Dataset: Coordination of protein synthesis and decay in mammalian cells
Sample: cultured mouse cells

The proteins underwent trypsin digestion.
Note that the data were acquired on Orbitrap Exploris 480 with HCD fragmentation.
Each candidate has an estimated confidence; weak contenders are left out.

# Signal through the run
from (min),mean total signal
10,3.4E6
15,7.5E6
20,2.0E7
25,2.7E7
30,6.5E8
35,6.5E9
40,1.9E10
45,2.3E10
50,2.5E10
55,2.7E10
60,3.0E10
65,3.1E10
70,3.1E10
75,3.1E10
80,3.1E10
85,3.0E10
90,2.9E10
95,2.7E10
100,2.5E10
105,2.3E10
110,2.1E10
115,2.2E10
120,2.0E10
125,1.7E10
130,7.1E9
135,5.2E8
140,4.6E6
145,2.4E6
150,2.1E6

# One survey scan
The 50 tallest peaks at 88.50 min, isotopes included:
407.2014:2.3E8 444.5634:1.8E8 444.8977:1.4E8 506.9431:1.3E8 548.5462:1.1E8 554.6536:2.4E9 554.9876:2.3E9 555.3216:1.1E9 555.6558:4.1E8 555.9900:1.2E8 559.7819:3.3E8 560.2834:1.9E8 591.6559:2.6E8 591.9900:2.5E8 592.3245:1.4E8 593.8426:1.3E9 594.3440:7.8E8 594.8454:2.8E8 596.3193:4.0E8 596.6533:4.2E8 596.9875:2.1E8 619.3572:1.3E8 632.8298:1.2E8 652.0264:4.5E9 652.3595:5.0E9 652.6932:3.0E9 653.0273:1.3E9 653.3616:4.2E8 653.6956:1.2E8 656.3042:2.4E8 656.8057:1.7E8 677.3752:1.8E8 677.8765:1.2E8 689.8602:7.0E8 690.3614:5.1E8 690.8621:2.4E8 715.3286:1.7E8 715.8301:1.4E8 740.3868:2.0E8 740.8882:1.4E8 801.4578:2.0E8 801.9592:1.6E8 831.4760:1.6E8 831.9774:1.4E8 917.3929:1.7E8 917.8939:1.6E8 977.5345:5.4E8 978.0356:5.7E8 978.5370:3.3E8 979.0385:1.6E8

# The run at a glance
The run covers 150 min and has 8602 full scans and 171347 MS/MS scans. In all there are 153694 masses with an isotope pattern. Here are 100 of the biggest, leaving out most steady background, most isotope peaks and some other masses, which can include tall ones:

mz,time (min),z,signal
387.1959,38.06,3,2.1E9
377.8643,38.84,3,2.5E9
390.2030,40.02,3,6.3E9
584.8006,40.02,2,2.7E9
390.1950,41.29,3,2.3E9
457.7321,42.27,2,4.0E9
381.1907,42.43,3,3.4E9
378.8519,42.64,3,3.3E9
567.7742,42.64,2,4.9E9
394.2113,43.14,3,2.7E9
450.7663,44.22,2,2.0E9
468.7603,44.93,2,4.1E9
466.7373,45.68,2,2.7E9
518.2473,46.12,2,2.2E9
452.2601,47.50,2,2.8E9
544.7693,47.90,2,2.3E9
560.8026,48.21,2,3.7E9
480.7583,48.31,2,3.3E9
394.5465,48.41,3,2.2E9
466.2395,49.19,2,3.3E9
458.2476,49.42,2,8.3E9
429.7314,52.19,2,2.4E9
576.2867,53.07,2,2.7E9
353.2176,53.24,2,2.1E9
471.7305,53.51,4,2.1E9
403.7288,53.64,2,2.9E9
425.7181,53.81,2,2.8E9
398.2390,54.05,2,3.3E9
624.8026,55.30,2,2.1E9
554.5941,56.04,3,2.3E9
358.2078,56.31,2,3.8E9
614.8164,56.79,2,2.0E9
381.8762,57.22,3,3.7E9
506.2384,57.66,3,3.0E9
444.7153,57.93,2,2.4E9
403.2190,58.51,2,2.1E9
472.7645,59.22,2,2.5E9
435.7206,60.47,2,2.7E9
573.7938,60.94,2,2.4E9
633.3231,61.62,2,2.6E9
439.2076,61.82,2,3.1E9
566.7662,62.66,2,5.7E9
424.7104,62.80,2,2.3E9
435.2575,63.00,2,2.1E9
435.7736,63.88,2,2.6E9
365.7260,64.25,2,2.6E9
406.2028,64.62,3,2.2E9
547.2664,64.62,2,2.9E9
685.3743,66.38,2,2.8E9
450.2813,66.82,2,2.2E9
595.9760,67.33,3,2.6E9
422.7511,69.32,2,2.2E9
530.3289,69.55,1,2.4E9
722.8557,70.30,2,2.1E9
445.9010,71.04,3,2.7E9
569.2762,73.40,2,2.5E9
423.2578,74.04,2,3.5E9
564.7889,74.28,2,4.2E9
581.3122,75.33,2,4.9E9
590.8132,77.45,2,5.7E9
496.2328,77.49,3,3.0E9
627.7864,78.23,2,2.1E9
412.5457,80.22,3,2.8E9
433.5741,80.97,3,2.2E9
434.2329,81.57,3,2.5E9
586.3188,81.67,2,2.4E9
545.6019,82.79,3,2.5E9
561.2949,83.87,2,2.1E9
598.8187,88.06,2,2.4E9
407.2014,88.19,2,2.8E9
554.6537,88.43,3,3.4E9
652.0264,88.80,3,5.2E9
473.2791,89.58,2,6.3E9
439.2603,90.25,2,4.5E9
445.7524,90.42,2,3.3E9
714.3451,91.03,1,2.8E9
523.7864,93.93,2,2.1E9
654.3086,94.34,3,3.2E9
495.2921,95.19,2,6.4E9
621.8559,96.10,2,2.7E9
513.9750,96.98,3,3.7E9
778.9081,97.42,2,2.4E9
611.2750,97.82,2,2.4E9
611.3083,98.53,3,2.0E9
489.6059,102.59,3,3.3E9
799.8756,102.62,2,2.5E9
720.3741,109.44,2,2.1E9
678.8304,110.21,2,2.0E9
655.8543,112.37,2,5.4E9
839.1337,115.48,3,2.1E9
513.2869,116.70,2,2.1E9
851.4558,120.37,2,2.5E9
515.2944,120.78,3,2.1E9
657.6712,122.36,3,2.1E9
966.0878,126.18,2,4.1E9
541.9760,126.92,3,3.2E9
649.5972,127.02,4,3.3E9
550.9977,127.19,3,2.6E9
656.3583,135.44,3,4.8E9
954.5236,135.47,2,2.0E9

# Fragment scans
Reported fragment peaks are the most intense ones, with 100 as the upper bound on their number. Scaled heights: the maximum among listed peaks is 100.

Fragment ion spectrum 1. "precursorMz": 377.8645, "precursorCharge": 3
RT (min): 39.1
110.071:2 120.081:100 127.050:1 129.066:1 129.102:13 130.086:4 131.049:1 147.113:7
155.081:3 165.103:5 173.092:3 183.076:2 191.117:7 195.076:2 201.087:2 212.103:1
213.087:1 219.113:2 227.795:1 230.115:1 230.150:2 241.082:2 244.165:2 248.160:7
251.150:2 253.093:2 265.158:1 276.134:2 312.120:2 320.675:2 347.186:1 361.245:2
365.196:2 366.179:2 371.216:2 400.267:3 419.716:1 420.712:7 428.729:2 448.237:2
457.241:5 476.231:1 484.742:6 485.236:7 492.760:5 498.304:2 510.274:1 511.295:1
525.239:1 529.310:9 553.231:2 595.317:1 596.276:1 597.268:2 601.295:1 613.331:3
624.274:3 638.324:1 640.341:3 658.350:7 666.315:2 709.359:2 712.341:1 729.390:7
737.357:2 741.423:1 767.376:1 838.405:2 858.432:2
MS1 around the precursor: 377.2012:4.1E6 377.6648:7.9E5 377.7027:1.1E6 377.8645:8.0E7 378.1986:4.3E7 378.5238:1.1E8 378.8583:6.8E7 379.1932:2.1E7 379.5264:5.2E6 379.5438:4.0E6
Candidate: FAGDKDHLTK (confident)
Source protein: Protein S100-A10 (S100a10, P08207)
Assignments: 110.071 is imm H; 120.081 is imm F; 129.066 is internal AG; 129.102 is y1-H2O; 130.086 is y1-NH3; 147.113 is y1; 191.117 is a2; 219.113 is b2; 230.150 is y2-H2O; 248.160 is y2; 251.150 is internal HL; 253.093 is internal DH; 276.134 is b3; 361.245 is y3; 366.179 is internal DHL; 371.216 is y6++; 428.729 is y7++; 448.237 is y8-H2O++; 457.241 is y8++; 492.760 is y9++; 498.304 is y4; 595.317 is y5-H2O; 613.331 is y5; 741.423 is y6
Likely interfering peptide: FQEAEERPK/3 at m/z 378.52, with 244.165 is y2; 400.267 is y3; 529.310 is y4; 658.350 is y5; 729.390 is y6; 858.432 is y7

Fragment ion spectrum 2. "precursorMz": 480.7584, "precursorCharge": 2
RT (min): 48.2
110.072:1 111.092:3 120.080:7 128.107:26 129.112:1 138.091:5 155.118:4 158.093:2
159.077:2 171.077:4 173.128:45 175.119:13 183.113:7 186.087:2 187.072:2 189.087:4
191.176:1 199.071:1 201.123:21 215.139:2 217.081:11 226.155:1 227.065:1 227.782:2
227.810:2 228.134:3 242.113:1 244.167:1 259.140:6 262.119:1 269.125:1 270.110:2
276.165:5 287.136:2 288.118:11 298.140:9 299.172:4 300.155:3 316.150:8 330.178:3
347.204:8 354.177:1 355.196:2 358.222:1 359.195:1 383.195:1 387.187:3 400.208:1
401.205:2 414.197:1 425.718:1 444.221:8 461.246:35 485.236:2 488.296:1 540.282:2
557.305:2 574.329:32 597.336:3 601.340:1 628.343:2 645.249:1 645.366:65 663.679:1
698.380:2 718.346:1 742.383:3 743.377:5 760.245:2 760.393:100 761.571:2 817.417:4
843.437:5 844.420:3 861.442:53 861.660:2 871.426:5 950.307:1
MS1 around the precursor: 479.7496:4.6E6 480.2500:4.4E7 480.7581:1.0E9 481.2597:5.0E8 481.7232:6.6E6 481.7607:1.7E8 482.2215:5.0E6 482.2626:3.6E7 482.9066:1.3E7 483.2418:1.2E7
Candidate: VTDALNATR (confident)
Source protein: 60 kDa heat shock protein, mitochondrial (Hspd1, P63038)
Assignments: 129.112 is imm R; 158.093 is y1-NH3; 159.077 is internal DA-CO; 173.128 is a2; 175.119 is y1; 183.113 is b2-H2O; 186.087 is internal NA; 187.072 is internal DA; 189.087 is internal TD-CO; 199.071 is internal TD-H2O; 201.123 is b2; 217.081 is internal TD; 228.134 is internal LN; 259.140 is y2-NH3; 269.125 is internal NAT-H2O; 270.110 is internal TDA-H2O; 276.165 is y2; 287.136 is internal NAT; 288.118 is internal TDA; 298.140 is b3-H2O; 299.172 is internal ALN; 300.155 is internal DAL; 316.150 is b3; 330.178 is y3-NH3; 347.204 is y3; 387.187 is b4; 401.205 is internal TDAL; 414.197 is internal DALN; 444.221 is y4-NH3; 461.246 is y4; 557.305 is y5-NH3; 574.329 is y5; 628.343 is y6-NH3; 645.366 is y6; 742.383 is y7-H2O; 760.393 is y7; 843.437 is y8-H2O; 844.420 is y8-NH3; 861.442 is y8

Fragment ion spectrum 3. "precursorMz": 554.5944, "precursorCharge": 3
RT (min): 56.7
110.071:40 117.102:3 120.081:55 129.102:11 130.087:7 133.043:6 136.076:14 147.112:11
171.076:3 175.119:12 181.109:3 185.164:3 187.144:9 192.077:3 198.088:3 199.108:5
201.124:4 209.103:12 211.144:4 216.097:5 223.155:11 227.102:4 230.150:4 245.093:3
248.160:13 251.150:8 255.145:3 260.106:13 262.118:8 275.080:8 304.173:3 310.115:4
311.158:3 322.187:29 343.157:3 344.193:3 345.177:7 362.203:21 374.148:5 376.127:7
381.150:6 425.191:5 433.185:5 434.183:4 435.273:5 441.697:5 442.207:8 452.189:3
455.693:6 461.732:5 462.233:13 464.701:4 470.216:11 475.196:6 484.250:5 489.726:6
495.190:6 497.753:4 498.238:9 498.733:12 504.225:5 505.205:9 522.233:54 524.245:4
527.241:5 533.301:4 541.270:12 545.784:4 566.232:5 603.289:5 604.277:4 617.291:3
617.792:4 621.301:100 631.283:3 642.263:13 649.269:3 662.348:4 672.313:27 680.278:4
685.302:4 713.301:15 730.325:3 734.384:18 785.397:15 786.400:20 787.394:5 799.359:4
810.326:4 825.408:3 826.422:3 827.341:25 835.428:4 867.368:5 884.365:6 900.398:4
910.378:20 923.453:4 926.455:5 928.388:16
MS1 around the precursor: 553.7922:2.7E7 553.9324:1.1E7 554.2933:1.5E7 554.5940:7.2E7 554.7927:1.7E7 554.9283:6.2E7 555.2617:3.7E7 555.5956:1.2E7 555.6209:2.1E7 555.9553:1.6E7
Candidate: FNAHGDANTIVC[Carbamidomethyl]NTK (confident)
Source protein: Galectin-1 (Lgals1, P16045)
Assignments: 110.071 is imm H; 120.081 is imm F; 129.102 is y1-H2O; 130.087 is y1-NH3; 133.043 is imm C(cam); 147.112 is y1; 181.109 is internal AH-CO; 198.088 is internal NT-H2O; 209.103 is internal AH; 216.097 is internal NT; 230.150 is y2-H2O; 245.093 is b2-NH3; 248.160 is y2; 260.106 is internal VC[Carbamidomethyl]; 262.118 is b2; 275.080 is internal C[Carbamidomethyl]N; 310.115 is internal HGD; 311.158 is y5++; 344.193 is y3-H2O; 345.177 is y3-NH3; 362.203 is y3; 374.148 is internal VC[Carbamidomethyl]N; 376.127 is internal C[Carbamidomethyl]NT; 381.150 is internal AHGD; 455.693 is b9-H2O++; 464.701 is b9++; 470.216 is b4; 475.196 is internal VC[Carbamidomethyl]NT; 504.225 is y4-H2O; 505.205 is y4-NH3; 522.233 is y4; 527.241 is b5; 603.289 is y5-H2O; 604.277 is y5-NH3; 621.301 is y5; 642.263 is b6; 685.302 is a7; 713.301 is b7; 734.384 is y6; 827.341 is b8; 835.428 is y7; 900.398 is a9; 910.378 is b9-H2O; 928.388 is b9

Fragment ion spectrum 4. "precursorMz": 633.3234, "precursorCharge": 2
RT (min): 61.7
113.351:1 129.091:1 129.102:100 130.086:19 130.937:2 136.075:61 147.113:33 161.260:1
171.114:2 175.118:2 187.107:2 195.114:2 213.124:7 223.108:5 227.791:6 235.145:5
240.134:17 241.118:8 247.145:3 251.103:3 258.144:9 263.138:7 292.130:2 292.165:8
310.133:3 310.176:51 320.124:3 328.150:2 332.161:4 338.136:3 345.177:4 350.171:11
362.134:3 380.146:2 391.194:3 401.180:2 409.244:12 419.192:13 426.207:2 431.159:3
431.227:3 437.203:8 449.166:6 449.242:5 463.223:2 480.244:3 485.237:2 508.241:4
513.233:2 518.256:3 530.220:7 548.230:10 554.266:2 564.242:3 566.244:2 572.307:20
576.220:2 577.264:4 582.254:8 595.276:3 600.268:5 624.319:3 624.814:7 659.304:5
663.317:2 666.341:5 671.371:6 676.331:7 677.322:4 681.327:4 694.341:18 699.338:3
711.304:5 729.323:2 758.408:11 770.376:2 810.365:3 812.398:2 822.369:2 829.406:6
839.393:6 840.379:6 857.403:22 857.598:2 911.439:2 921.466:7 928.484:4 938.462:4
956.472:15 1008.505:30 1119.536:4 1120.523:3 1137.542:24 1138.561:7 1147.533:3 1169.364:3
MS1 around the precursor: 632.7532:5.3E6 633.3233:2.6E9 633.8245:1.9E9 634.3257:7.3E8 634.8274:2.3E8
Candidate: KESYSVYVYK (confident)
Source protein: Histone H2B type 1-C/E/G (H2bc4, Q6ZWY9) (or a close relative)
Assignments: 129.102 is y1-H2O; 130.086 is y1-NH3; 136.075 is imm Y; 147.113 is y1; 187.107 is internal SV; 223.108 is internal SY-CO; 235.145 is internal VY-CO; 240.134 is b2-H2O; 241.118 is b2-NH3; 251.103 is internal SY; 258.144 is b2; 263.138 is internal VY; 292.165 is y2-H2O; 310.176 is y2; 320.124 is internal SYS-H2O; 328.150 is b3-NH3; 332.161 is internal YSV-H2O; 338.136 is internal SYS; 345.177 is b3; 350.171 is internal YSV; 362.134 is internal ESY-H2O; 380.146 is internal ESY; 409.244 is y3; 437.203 is internal SYSV; 449.242 is internal SVYV; 480.244 is a4; 508.241 is b4; 513.233 is internal YSVY; 572.307 is y4; 577.264 is b5-H2O; 595.276 is b5; 624.319 is precursor-H2O++; 624.814 is precursor-NH3++; 666.341 is a6; 671.371 is y5; 676.331 is b6-H2O; 694.341 is b6; 758.408 is y6; 829.406 is a7; 839.393 is b7-H2O; 840.379 is b7-NH3; 857.403 is b7; 921.466 is y7; 938.462 is b8-H2O; 956.472 is b8; 1008.505 is y8; 1119.536 is b9; 1120.523 is y9-NH3; 1137.542 is y9

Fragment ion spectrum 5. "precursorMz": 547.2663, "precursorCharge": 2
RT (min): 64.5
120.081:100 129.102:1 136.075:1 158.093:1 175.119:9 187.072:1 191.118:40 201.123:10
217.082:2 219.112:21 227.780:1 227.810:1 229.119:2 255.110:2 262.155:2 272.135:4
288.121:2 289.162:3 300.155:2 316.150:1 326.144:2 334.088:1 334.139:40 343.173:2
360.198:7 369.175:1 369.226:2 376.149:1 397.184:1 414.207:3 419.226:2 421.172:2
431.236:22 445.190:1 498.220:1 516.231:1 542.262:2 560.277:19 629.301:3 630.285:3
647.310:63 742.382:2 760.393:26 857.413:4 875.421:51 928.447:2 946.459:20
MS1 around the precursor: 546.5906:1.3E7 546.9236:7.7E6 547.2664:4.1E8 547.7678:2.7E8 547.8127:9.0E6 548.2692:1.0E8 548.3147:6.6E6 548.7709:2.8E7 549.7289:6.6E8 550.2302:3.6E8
Candidate: FADLSEAANR (confident)
Source protein: Vimentin (Vim, P20152)
Assignments: 120.081 is imm F; 158.093 is y1-NH3; 175.119 is y1; 187.072 is internal AD; 191.118 is a2; 201.123 is internal LS; 217.082 is internal SE; 219.112 is b2; 229.119 is internal DL; 272.135 is y2-NH3; 288.121 is internal SEA; 289.162 is y2; 300.155 is internal ADL; 316.150 is internal DLS; 334.139 is b3; 343.173 is y3-NH3; 360.198 is y3; 414.207 is y4-NH3; 431.236 is y4; 445.190 is internal DLSE; 542.262 is y5-H2O; 560.277 is y5; 629.301 is y6-H2O; 630.285 is y6-NH3; 647.310 is y6; 742.382 is y7-H2O; 760.393 is y7; 857.413 is y8-H2O; 875.421 is y8; 928.447 is y9-H2O; 946.459 is y9

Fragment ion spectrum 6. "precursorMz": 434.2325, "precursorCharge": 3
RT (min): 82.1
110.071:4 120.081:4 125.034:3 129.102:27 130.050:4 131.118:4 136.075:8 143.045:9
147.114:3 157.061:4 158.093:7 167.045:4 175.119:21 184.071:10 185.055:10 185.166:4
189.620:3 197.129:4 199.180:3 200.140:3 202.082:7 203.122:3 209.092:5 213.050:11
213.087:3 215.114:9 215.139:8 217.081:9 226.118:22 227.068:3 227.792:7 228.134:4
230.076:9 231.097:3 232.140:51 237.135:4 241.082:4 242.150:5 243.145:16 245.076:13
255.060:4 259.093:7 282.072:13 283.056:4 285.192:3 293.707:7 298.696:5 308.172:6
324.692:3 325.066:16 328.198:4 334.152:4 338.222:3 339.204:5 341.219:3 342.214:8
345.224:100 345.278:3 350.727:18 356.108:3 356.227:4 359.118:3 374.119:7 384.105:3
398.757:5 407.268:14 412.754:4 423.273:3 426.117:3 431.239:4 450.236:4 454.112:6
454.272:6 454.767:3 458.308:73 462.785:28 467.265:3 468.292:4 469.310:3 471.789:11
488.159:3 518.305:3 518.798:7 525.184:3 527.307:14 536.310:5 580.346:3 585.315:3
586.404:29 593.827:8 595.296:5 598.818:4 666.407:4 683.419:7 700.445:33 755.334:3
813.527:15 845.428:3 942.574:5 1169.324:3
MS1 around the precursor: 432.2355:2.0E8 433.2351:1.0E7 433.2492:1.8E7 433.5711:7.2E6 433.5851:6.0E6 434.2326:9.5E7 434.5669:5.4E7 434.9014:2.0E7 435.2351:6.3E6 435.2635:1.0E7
Candidate: NDEELNKLLGR (confident)
Source protein: Histone H2A type 1-B (H2ac4, C0HKE1) (or a close relative)
Assignments: 158.093 is y1-NH3; 175.119 is y1; 200.140 is internal LN-CO; 202.082 is a2; 213.050 is b2-NH3; 215.114 is y2-NH3; 217.081 is internal DE-CO; 227.068 is internal DE-H2O; 228.134 is internal LN; 230.076 is b2; 231.097 is internal EE-CO; 232.140 is y2; 241.082 is internal EE-H2O; 243.145 is internal NK; 245.076 is internal DE; 259.093 is internal EE; 285.192 is y5-NH3++; 293.707 is y5++; 328.198 is y3-NH3; 342.214 is y6-NH3++; 345.224 is y3; 350.727 is y6++; 356.108 is internal DEE-H2O; 356.227 is internal LNK; 359.118 is b3; 374.119 is internal DEE; 398.757 is y7-NH3++; 407.268 is y7++; 458.308 is y4; 462.785 is y8-H2O++; 469.310 is internal LNKL; 471.789 is y8++; 488.159 is b4; 527.307 is y9-H2O++; 536.310 is y9++; 585.315 is y10-NH3++; 586.404 is y5; 593.827 is y10++; 683.419 is y6-NH3; 700.445 is y6; 813.527 is y7; 942.574 is y8

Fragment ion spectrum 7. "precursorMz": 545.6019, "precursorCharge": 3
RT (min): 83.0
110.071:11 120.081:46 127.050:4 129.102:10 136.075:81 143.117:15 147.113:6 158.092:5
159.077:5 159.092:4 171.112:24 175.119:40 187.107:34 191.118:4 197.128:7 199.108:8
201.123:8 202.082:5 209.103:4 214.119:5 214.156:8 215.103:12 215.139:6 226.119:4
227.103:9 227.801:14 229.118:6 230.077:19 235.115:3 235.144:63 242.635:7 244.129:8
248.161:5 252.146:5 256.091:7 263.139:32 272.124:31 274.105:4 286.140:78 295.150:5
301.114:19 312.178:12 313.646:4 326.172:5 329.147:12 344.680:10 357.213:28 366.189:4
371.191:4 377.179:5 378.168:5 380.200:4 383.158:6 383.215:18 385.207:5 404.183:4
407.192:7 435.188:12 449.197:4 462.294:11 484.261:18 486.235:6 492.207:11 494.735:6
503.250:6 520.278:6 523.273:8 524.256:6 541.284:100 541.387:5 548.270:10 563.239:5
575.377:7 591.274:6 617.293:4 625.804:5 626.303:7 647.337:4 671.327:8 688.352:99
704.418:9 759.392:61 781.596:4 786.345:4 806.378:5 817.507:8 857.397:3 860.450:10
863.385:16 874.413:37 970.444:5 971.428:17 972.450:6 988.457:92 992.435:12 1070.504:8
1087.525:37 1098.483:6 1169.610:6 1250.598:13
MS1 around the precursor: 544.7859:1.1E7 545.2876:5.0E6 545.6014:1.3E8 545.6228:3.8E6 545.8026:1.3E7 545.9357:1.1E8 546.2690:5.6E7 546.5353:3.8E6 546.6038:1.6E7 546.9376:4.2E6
Candidate: LGDVYVNDAFGTAHR (confident)
Source protein: Phosphoglycerate kinase 1 (Pgk1, P09411) (or a close relative)
Assignments: 110.071 is imm H; 120.081 is imm F; 136.075 is imm Y; 143.117 is a2; 158.092 is y1-NH3; 159.077 is internal GT; 171.112 is b2; 175.119 is y1; 187.107 is internal DV-CO; 202.082 is internal ND-CO; 209.103 is internal AH; 214.119 is internal VN; 215.103 is internal DV; 230.077 is internal ND; 235.144 is internal VY-CO; 242.635 is y4++; 263.139 is internal VY; 272.124 is internal GDV; 286.140 is b3; 295.150 is y2-NH3; 301.114 is internal NDA; 312.178 is y2; 329.147 is internal VND; 344.680 is y6++; 357.213 is a4; 366.189 is y3-NH3; 371.191 is y7-H2O++; 377.179 is internal YVN; 378.168 is internal DVY; 380.200 is y7++; 383.215 is y3; 385.207 is b4; 435.188 is internal GDVY; 484.261 is y4; 492.207 is internal YVND; 494.735 is y9++; 520.278 is a5; 523.273 is y5-H2O; 524.256 is y5-NH3; 541.284 is y5; 548.270 is b5; 617.293 is y11-NH3++; 625.804 is y11++; 626.303 is y11++ M+1; 647.337 is b6; 671.327 is y6-NH3; 688.352 is y6; 759.392 is y7; 857.397 is y8-NH3; 874.413 is y8; 970.444 is y9-H2O; 971.428 is y9-NH3; 988.457 is y9; 1070.504 is y10-NH3; 1087.525 is y10; 1250.598 is y11

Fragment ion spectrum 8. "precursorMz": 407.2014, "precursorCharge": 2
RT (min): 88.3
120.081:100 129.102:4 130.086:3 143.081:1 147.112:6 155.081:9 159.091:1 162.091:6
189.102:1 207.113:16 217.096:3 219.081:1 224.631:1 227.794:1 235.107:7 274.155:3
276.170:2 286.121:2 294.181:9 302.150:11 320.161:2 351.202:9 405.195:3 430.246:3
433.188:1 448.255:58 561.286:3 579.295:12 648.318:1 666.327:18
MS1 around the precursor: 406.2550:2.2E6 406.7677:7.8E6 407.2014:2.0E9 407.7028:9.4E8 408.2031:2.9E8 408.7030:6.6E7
Candidate: FSMPGFK (confident)
Source protein: AHNAK nucleoprotein (Ahnak, E9Q616)
Assignments: 120.081 is imm F; 129.102 is y1-H2O; 130.086 is y1-NH3; 147.112 is y1; 155.081 is internal PG; 207.113 is a2; 217.096 is b2-H2O; 219.081 is internal SM; 224.631 is y4++; 235.107 is b2; 276.170 is y2-H2O; 286.121 is internal MPG; 294.181 is y2; 302.150 is internal PGF; 351.202 is y3; 430.246 is y4-H2O; 433.188 is internal MPGF; 448.255 is y4; 579.295 is y5; 648.318 is y6-H2O; 666.327 is y6

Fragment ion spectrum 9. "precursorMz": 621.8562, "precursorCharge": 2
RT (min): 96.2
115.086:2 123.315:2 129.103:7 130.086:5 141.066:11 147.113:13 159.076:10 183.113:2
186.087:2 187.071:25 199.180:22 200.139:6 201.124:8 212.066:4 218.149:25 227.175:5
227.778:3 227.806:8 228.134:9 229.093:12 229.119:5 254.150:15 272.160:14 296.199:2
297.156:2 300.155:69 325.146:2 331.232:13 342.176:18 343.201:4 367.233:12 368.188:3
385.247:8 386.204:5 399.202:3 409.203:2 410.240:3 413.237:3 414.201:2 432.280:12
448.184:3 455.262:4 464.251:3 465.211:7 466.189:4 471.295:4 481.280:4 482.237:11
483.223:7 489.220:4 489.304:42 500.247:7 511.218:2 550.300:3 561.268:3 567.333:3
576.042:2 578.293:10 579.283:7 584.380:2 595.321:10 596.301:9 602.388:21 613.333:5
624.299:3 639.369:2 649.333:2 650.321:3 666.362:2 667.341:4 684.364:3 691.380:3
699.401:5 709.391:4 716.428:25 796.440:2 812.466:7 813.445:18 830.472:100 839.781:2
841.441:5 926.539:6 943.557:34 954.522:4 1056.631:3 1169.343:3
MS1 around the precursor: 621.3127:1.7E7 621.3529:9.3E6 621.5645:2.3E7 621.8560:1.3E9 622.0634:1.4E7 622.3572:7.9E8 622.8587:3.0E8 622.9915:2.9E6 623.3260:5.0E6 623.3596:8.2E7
Candidate: ADLINNLGTIAK (confident)
Source protein: Heat shock protein HSP 90-beta (Hsp90ab1, P11499) (or a close relative)
Assignments: 129.103 is y1-H2O; 130.086 is y1-NH3; 147.113 is y1; 159.076 is a2; 187.071 is b2; 199.180 is internal LI-CO; 200.139 is y2-H2O; 201.124 is y2-NH3; 218.149 is y2; 227.175 is internal LI; 228.134 is internal IN; 229.093 is internal NN; 229.119 is internal DL; 272.160 is a3; 300.155 is b3; 331.232 is y3; 342.176 is internal INN; 386.204 is internal NLGT; 413.237 is b4; 432.280 is y4; 455.262 is internal LINN; 471.295 is y5-H2O; 489.304 is y5; 584.380 is y6-H2O; 602.388 is y6; 624.299 is b6-NH3; 699.401 is y7-NH3; 716.428 is y7; 812.466 is y8-H2O; 813.445 is y8-NH3; 830.472 is y8; 926.539 is y9-NH3; 943.557 is y9; 1056.631 is y10

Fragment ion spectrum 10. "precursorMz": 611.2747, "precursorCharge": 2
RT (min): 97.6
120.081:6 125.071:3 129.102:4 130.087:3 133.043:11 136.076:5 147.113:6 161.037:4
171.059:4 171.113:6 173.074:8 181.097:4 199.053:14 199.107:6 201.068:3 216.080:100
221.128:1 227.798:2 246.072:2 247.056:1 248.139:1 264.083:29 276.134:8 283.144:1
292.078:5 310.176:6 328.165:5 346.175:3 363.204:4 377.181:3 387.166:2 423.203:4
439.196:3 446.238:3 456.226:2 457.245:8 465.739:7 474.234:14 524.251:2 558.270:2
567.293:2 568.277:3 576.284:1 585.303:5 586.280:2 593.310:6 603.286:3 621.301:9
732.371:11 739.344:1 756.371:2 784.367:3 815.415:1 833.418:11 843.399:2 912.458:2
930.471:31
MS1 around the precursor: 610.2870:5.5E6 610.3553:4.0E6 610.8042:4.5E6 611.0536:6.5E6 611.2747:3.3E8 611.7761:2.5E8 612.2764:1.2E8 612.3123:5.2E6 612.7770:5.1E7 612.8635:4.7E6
Candidate: C[Carbamidomethyl]MPTFQFYK (confident)
Source protein: Thioredoxin (Txn, P10639)
Assignments: 120.081 is imm F; 129.102 is y1-H2O; 130.087 is y1-NH3; 133.043 is a1; 136.076 is imm Y; 147.113 is y1; 264.083 is a2; 292.078 is b2; 310.176 is y2; 328.165 is internal PTF-H2O; 346.175 is internal PTF; 377.181 is internal TFQ; 423.203 is internal FQF; 439.196 is internal QFY; 457.245 is y3; 465.739 is y7++; 474.234 is internal PTFQ; 524.251 is internal TFQF; 567.293 is y4-H2O; 568.277 is y4-NH3; 585.303 is y4; 621.301 is internal PTFQF; 732.371 is y5; 784.367 is internal PTFQFY; 815.415 is y6-H2O; 833.418 is y6; 912.458 is y7-H2O; 930.471 is y7

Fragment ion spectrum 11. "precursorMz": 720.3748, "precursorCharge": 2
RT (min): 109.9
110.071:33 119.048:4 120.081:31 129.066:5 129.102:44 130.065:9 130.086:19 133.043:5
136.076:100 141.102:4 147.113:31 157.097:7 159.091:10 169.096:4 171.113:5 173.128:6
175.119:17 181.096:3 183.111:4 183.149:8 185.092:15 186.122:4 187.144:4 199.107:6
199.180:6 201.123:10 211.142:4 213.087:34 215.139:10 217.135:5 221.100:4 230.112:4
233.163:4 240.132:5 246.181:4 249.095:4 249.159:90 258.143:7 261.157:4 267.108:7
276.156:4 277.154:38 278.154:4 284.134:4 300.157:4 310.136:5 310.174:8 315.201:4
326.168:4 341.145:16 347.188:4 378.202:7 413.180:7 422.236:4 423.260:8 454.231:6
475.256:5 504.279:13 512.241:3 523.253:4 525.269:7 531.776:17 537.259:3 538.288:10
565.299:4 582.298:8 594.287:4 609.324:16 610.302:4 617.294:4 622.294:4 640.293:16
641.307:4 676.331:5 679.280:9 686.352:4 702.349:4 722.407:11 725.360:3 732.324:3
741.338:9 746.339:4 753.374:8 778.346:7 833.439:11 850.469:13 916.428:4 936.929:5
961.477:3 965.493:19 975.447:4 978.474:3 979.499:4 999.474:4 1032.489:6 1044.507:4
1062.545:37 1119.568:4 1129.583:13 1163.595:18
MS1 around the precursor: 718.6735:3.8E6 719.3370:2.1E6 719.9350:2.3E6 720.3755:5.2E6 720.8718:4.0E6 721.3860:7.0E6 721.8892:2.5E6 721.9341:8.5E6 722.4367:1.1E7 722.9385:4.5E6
Candidate: YITPDQLADLYK (confident)
Source protein: Alpha-enolase (Eno1, P17182)
Assignments: 129.102 is y1-H2O; 130.086 is y1-NH3; 136.076 is imm Y; 147.113 is y1; 171.113 is internal TP-CO; 181.096 is internal TP-H2O; 185.092 is internal PD-CO; 187.144 is internal IT-CO; 199.107 is internal TP; 213.087 is internal PD; 215.139 is internal IT; 249.159 is a2; 277.154 is b2; 300.157 is internal LAD; 310.174 is y2; 341.145 is internal PDQ; 378.202 is b3; 423.260 is y3; 454.231 is internal PDQL; 475.256 is b4; 525.269 is internal PDQLA; 531.776 is y9++; 538.288 is y4; 582.298 is y10++; 609.324 is y5; 640.293 is internal PDQLAD; 722.407 is y6; 833.439 is y7-NH3; 850.469 is y7; 965.493 is y8; 999.474 is b9-H2O; 1062.545 is y9; 1163.595 is y10

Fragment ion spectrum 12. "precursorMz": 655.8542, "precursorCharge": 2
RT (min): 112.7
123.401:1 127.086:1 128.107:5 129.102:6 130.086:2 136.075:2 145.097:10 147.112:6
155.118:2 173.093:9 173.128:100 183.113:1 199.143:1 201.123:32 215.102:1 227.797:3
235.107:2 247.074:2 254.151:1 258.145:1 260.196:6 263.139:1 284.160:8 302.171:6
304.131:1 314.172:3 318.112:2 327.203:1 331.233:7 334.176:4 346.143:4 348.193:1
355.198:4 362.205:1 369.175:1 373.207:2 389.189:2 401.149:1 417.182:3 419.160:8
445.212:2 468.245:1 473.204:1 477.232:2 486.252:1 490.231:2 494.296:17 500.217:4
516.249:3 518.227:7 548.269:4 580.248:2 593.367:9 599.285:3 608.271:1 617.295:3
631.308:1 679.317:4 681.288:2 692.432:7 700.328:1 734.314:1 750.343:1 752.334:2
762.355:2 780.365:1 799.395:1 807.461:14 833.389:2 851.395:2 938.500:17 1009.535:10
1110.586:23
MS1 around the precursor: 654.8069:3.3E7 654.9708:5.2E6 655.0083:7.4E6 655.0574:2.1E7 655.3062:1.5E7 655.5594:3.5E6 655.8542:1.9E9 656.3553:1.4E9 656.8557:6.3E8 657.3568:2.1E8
Candidate: TVTAMDVVYALK (confident)
Source protein: Histone H4 (H4c1, P62806)
Assignments: 129.102 is y1-H2O; 130.086 is y1-NH3; 136.075 is imm Y; 145.097 is internal TA-CO; 147.112 is y1; 173.093 is internal TA; 173.128 is a2; 183.113 is b2-H2O; 199.143 is internal VV; 201.123 is b2; 215.102 is internal DV; 235.107 is internal YA; 247.074 is internal MD; 260.196 is y2; 263.139 is internal VY; 284.160 is b3-H2O; 302.171 is b3; 304.131 is internal TAM; 314.172 is internal DVV; 318.112 is internal AMD; 331.233 is y3; 334.176 is internal VYA; 346.143 is internal MDV; 348.193 is internal YAL; 355.198 is b4-H2O; 362.205 is internal VVY; 373.207 is b4; 417.182 is internal AMDV; 419.160 is internal TAMD; 445.212 is internal MDVV; 477.232 is internal DVVY; 494.296 is y4; 593.367 is y5; 692.432 is y6; 700.328 is b7-H2O; 799.395 is b8-H2O; 807.461 is y7; 938.500 is y8; 1009.535 is y9; 1110.586 is y10

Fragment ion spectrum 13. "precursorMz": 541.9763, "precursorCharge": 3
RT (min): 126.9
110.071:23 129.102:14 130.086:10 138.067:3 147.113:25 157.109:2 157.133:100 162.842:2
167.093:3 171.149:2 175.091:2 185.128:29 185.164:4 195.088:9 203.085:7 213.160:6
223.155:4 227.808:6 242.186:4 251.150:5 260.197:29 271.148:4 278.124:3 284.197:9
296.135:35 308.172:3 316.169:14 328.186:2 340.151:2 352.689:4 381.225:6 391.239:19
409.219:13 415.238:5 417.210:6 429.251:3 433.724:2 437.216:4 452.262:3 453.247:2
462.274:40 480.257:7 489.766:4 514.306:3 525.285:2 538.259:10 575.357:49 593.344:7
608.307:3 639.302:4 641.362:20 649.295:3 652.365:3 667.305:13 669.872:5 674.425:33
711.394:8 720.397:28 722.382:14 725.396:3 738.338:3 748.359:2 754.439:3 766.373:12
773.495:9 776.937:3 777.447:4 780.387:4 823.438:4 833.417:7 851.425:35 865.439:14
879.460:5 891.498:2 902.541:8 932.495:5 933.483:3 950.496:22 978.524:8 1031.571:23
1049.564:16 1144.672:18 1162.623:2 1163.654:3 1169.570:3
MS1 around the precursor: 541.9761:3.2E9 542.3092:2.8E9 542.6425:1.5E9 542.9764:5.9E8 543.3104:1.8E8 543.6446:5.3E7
Candidate: ALTGHLEEVVLAMLK (confident)
Source protein: Annexin A1 (Anxa1, P10107)
Assignments: 110.071 is imm H; 129.102 is y1-H2O; 130.086 is y1-NH3; 147.113 is y1; 157.133 is a2; 167.093 is internal GH-CO; 175.091 is internal AM-CO; 185.128 is b2; 185.164 is internal VL-CO; 195.088 is internal GH; 203.085 is internal AM; 213.160 is internal VL; 223.155 is internal HL-CO; 242.186 is y2-H2O; 251.150 is internal HL; 260.197 is y2; 278.124 is internal TGH-H2O; 284.197 is internal VLA; 296.135 is internal TGH; 308.172 is internal GHL; 316.169 is internal LAM; 328.186 is internal EVV; 352.689 is b7-H2O++; 391.239 is y3; 409.219 is internal LTGH; 415.238 is internal VLAM; 417.210 is b8-H2O++; 429.251 is internal LAML; 437.216 is internal GHLE; 452.262 is a5; 462.274 is y4; 480.257 is b5; 525.285 is b10++; 575.357 is y5; 593.344 is b6; 641.362 is y11++; 669.872 is y12++; 674.425 is y6; 711.394 is y13-H2O++; 720.397 is y13++; 722.382 is b7; 773.495 is y7; 776.937 is y14++; 833.417 is b8-H2O; 851.425 is b8; 902.541 is y8; 932.495 is b9-H2O; 950.496 is b9; 1031.571 is y9; 1049.564 is b10; 1144.672 is y10

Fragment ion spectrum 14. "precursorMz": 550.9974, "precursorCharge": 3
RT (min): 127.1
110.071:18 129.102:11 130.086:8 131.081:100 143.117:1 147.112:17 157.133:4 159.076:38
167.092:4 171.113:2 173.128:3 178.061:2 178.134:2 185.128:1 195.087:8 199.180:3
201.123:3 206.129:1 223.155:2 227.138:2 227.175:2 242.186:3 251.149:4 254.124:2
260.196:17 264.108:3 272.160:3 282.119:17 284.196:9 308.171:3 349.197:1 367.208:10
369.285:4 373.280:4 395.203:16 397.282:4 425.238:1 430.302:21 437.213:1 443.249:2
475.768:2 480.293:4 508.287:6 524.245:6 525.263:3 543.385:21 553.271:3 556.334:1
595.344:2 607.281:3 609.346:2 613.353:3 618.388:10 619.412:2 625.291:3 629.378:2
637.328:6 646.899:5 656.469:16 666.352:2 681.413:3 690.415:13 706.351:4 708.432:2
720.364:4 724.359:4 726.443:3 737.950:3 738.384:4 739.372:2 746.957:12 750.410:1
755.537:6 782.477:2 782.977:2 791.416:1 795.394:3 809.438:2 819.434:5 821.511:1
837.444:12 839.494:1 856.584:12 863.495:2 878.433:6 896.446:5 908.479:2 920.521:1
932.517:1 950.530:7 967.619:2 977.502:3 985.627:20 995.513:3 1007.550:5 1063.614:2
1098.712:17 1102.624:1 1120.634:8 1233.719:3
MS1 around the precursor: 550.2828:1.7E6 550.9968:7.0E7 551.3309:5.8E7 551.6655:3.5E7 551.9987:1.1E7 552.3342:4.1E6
Candidate: SALSGHLETVILGLLK (confident)
Source protein: Annexin A2 (Anxa2, P07356)
Assignments: 110.071 is imm H; 129.102 is y1-H2O; 130.086 is y1-NH3; 131.081 is a2; 143.117 is internal LG-CO; 147.112 is y1; 157.133 is internal AL-CO; 159.076 is b2; 167.092 is internal GH-CO; 171.113 is internal LG; 173.128 is internal LS-CO; 185.128 is internal AL; 195.087 is internal GH; 199.180 is internal IL-CO; 201.123 is internal LS; 223.155 is internal HL-CO; 227.175 is internal IL; 242.186 is y2-H2O; 251.149 is internal HL; 260.196 is y2; 264.108 is internal SGH-H2O; 272.160 is b3; 282.119 is internal SGH; 284.196 is internal ILG; 308.171 is internal GHL; 373.280 is y3; 395.203 is internal LSGH; 397.282 is internal ILGL; 430.302 is y4; 437.213 is internal GHLE; 443.249 is internal LETV; 543.385 is y5; 553.271 is b6; 618.388 is y11++; 646.899 is y12++; 656.469 is y6; 666.352 is b7; 681.413 is y13-H2O++; 690.415 is y13++; 737.950 is y14-H2O++; 746.957 is y14++; 755.537 is y7; 782.477 is y15++; 782.977 is y15++ M+1; 795.394 is b8; 856.584 is y8; 878.433 is b9-H2O; 896.446 is b9; 967.619 is y9-H2O; 977.502 is b10-H2O; 985.627 is y9; 995.513 is b10; 1098.712 is y10

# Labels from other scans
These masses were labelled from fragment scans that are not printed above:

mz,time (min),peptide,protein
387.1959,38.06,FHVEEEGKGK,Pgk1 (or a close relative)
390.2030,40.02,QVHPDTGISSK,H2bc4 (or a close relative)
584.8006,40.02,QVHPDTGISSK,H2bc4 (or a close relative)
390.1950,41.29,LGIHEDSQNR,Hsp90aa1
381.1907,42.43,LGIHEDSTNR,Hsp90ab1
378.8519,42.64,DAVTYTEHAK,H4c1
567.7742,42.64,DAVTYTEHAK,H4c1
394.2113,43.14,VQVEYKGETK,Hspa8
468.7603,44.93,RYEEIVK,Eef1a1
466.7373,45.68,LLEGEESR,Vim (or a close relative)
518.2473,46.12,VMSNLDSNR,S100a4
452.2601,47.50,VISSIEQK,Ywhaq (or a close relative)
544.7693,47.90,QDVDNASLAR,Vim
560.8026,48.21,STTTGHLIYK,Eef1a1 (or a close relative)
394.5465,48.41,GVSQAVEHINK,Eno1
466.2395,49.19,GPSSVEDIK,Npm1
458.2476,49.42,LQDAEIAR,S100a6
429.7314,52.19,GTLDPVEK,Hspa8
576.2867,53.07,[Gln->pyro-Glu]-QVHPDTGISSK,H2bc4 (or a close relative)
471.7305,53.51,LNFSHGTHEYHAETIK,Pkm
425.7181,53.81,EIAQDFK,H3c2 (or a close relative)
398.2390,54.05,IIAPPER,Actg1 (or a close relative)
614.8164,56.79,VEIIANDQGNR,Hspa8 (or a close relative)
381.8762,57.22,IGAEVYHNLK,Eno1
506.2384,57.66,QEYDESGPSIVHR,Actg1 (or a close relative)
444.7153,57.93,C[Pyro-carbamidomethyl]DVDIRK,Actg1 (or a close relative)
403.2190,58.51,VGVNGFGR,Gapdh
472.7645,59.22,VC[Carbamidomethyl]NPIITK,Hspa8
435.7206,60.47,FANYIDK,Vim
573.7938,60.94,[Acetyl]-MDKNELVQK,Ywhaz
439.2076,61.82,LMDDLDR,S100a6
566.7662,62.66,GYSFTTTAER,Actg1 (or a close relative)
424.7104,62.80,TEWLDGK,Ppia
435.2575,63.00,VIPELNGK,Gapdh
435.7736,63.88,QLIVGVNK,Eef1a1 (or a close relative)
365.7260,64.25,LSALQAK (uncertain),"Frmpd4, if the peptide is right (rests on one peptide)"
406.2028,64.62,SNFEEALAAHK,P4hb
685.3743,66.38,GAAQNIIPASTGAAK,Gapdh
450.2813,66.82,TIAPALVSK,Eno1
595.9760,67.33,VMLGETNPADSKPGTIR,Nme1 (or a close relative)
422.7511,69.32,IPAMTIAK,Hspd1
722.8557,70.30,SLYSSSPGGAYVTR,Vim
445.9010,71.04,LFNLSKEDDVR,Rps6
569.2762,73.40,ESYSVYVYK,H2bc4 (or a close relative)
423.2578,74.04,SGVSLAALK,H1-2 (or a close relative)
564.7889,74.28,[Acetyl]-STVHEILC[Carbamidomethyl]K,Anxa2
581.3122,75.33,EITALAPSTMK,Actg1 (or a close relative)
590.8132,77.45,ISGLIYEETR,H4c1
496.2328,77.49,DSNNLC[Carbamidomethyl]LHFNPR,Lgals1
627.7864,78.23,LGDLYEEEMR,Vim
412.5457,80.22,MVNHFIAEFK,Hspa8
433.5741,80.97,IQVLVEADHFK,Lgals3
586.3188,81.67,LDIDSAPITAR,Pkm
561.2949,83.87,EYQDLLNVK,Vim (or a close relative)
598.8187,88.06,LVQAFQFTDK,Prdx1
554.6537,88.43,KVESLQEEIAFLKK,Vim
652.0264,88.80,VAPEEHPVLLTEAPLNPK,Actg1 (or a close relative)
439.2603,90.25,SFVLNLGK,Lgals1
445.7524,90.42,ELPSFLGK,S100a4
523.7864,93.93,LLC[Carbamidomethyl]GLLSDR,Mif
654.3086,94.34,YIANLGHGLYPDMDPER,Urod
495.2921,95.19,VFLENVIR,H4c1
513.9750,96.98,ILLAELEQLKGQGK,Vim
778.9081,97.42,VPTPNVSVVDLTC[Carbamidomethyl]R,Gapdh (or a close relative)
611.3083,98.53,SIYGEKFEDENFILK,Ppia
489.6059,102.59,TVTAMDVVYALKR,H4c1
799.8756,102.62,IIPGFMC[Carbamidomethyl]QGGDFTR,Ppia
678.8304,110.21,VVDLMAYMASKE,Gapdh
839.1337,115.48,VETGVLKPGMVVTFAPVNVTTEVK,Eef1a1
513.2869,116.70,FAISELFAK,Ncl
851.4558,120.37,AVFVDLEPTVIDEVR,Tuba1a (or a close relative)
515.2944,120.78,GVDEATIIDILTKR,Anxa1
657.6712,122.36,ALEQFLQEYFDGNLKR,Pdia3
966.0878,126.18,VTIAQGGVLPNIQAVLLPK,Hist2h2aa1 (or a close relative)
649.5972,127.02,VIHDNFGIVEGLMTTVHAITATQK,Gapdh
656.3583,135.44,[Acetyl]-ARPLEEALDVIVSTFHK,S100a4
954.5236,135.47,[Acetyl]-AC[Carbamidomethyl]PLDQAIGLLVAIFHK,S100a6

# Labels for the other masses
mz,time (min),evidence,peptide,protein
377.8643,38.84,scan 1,FAGDKDHLTK,S100a10
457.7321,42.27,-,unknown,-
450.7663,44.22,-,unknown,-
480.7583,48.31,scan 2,VTDALNATR,Hspd1
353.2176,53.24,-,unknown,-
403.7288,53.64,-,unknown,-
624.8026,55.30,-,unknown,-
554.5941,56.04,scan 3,FNAHGDANTIVC[Carbamidomethyl]NTK,Lgals1
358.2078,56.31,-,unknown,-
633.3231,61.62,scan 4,KESYSVYVYK,H2bc4 (or a close relative)
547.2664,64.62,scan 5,FADLSEAANR,Vim
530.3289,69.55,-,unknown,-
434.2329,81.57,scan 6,NDEELNKLLGR,H2ac4 (or a close relative)
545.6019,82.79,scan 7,LGDVYVNDAFGTAHR,Pgk1 (or a close relative)
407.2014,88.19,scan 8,FSMPGFK,Ahnak
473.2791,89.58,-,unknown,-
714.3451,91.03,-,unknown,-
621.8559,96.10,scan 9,ADLINNLGTIAK,Hsp90ab1 (or a close relative)
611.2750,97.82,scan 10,C[Carbamidomethyl]MPTFQFYK,Txn
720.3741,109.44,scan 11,YITPDQLADLYK,Eno1
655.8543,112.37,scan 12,TVTAMDVVYALK,H4c1
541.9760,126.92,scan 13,ALTGHLEEVVLAMLK,Anxa1
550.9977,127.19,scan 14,SALSGHLETVILGLLK,Anxa2

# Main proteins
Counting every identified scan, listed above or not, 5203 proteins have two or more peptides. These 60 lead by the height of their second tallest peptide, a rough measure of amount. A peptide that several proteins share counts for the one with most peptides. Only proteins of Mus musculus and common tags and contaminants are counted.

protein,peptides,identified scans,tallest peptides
"Histone H2A type 2-A (Hist2h2aa1, Q6GSS7) (or a close relative)",21,164,8.9E9 7.3E9 4.1E9
"Histone H2B type 1-C/E/G (H2bc4, Q6ZWY9) (or a close relative)",23,202,9.1E9 7.0E9 6.3E9
"Actin, cytoplasmic 2 (Actg1, P63260)",86,932,8.9E9 5.7E9 5.2E9
"Histone H4 (H4c1, P62806)",25,246,6.4E9 5.7E9 5.4E9
"Elongation factor 1-alpha 1 (Eef1a1, P10126)",51,413,4.1E9 3.7E9 3.5E9
"Vimentin (Vim, P20152)",92,625,3.7E9 3.4E9 2.9E9
"Protein S100-A4 (S100a4, P07091)",21,88,4.8E9 3.3E9 2.2E9
"Protein S100-A6 (S100a6, P14069)",12,57,8.3E9 3.1E9 2.0E9
"Galectin-1 (Lgals1, P16045)",28,260,4.5E9 3.0E9 2.3E9
"Heat shock protein HSP 90-beta (Hsp90ab1, P11499)",89,461,3.4E9 2.8E9 2.8E9
"Heat shock cognate 71 kDa protein (Hspa8, P63017)",72,389,3.0E9 2.8E9 2.7E9
"Glyceraldehyde-3-phosphate dehydrogenase (Gapdh, P16858)",44,375,3.3E9 2.8E9 2.4E9
"Histone H3.2 (H3c2, P84228)",16,89,6.2E9 2.8E9 1.4E9
"Tubulin beta-5 chain (Tubb5, P99024)",51,334,4.3E9 2.7E9 1.7E9
"Annexin A2 (Anxa2, P07356)",60,202,4.2E9 2.6E9 1.9E9
"Peptidyl-prolyl cis-trans isomerase A (Ppia, P17742)",24,189,3.5E9 2.5E9 2.3E9
"60 kDa heat shock protein, mitochondrial (Hspd1, P63038)",65,437,3.3E9 2.4E9 2.2E9
"Alpha-enolase (Eno1, P17182)",58,431,3.7E9 2.2E9 2.2E9
"AHNAK nucleoprotein (Ahnak, E9Q616)",411,999,2.8E9 2.1E9 2.0E9
"Pyruvate kinase PKM (Pkm, P52480)",73,391,2.4E9 2.1E9 2.0E9
"Tubulin alpha-1A chain (Tuba1a, P68369) (or a close relative)",43,334,2.5E9 2.1E9 1.8E9
"Phosphoglycerate kinase 1 (Pgk1, P09411)",46,166,2.5E9 2.1E9 1.6E9
"Annexin A1 (Anxa1, P10107)",47,134,3.2E9 2.1E9 1.6E9
"Peroxiredoxin-1 (Prdx1, P35700)",32,139,2.4E9 2.0E9 1.9E9
"Protein S100-A11 (S100a11, P50543)",9,48,2.0E9 1.9E9 1.4E9
"Histone H1.2 (H1-2, P15864)",16,44,3.5E9 1.9E9 1.6E9
"Cofilin-1 (Cfl1, P18760)",32,160,1.9E9 1.8E9 1.3E9
"Nucleophosmin (Npm1, Q61937)",27,125,3.3E9 1.8E9 9.5E8
"Nucleoside diphosphate kinase A (Nme1, P15532)",33,139,2.6E9 1.7E9 1.5E9
"10 kDa heat shock protein, mitochondrial (Hspe1, Q64433)",13,49,2.3E9 1.7E9 1.4E9
"Protein disulfide-isomerase (P4hb, P09103)",78,294,2.2E9 1.6E9 1.5E9
"Thioredoxin (Txn, P10639)",18,131,2.4E9 1.6E9 1.1E9
"Endoplasmic reticulum chaperone BiP (Hspa5, P20029)",60,202,1.8E9 1.5E9 1.3E9
"Protein disulfide-isomerase A3 (Pdia3, P27773)",65,194,2.1E9 1.5E9 1.4E9
"Serpin H1 (Serpinh1, P19324)",48,162,1.5E9 1.5E9 1.4E9
"Heterogeneous nuclear ribonucleoprotein A3 (Hnrnpa3, Q8BG05)",33,111,1.7E9 1.5E9 1.4E9
"Heat shock protein HSP 90-alpha (Hsp90aa1, P07901)",48,121,2.3E9 1.4E9 1.1E9
"14-3-3 protein zeta/delta (Ywhaz, P63101)",26,106,2.4E9 1.4E9 1.2E9
"Elongation factor 1-gamma (Eef1g, Q9D8N0)",34,87,2.0E9 1.4E9 1.2E9
"Small ribosomal subunit protein uS5 (Rps2, P25444)",20,60,1.6E9 1.4E9 1.1E9
"14-3-3 protein gamma (Ywhag, P61982)",17,48,1.4E9 1.4E9 6.2E8
"Large ribosomal subunit protein eL6 (Rpl6, P47911)",21,43,1.5E9 1.4E9 1.1E9
"Large ribosomal subunit protein P2 (Rplp2, P99027)",14,35,1.6E9 1.4E9 1.0E9
"Myosin-9 (Myh9, Q8VDD5)",227,571,1.3E9 1.3E9 1.0E9
"Elongation factor 2 (Eef2, P58252)",75,330,1.5E9 1.3E9 1.2E9
"Endoplasmin (Hsp90b1, P08113)",71,273,1.6E9 1.3E9 9.9E8
"ATP synthase F(1) complex catalytic subunit beta, mitochondrial (Atp5f1b, P56480)",38,165,1.7E9 1.3E9 1.3E9
"Heterogeneous nuclear ribonucleoproteins A2/B1 (Hnrnpa2b1, O88569)",43,156,1.6E9 1.3E9 1.3E9
"ATP synthase F(1) complex subunit alpha, mitochondrial (Atp5f1a, Q03265)",45,143,2.0E9 1.3E9 1.3E9
"Phosphoglycerate mutase 1 (Pgam1, Q9DBJ1)",23,121,1.4E9 1.3E9 1.3E9
"Profilin-1 (Pfn1, P62962)",19,119,1.9E9 1.3E9 1.1E9
"High mobility group protein B1 (Hmgb1, P63158)",24,106,1.4E9 1.3E9 8.3E8
"Myosin light polypeptide 6 (Myl6, Q60605)",15,51,1.6E9 1.3E9 9.6E8
"Small ribosomal subunit protein eS25 (Rps25, P62852)",7,13,1.6E9 1.3E9 8.7E8
"Prelamin-A/C (Lmna, P48678)",84,226,1.2E9 1.2E9 1.2E9
"Nucleolin (Ncl, P09405)",50,127,2.1E9 1.2E9 1.2E9
"14-3-3 protein epsilon (Ywhae, P62259)",31,118,2.3E9 1.2E9 1.1E9
"L-lactate dehydrogenase A chain (Ldha, P06151)",34,97,1.2E9 1.2E9 1.1E9
"Galectin-3 (Lgals3, P16110)",14,57,2.2E9 1.2E9 1.1E9
"Histone H1.5 (H1-5, P43276)",13,28,1.7E9 1.2E9 9.2E8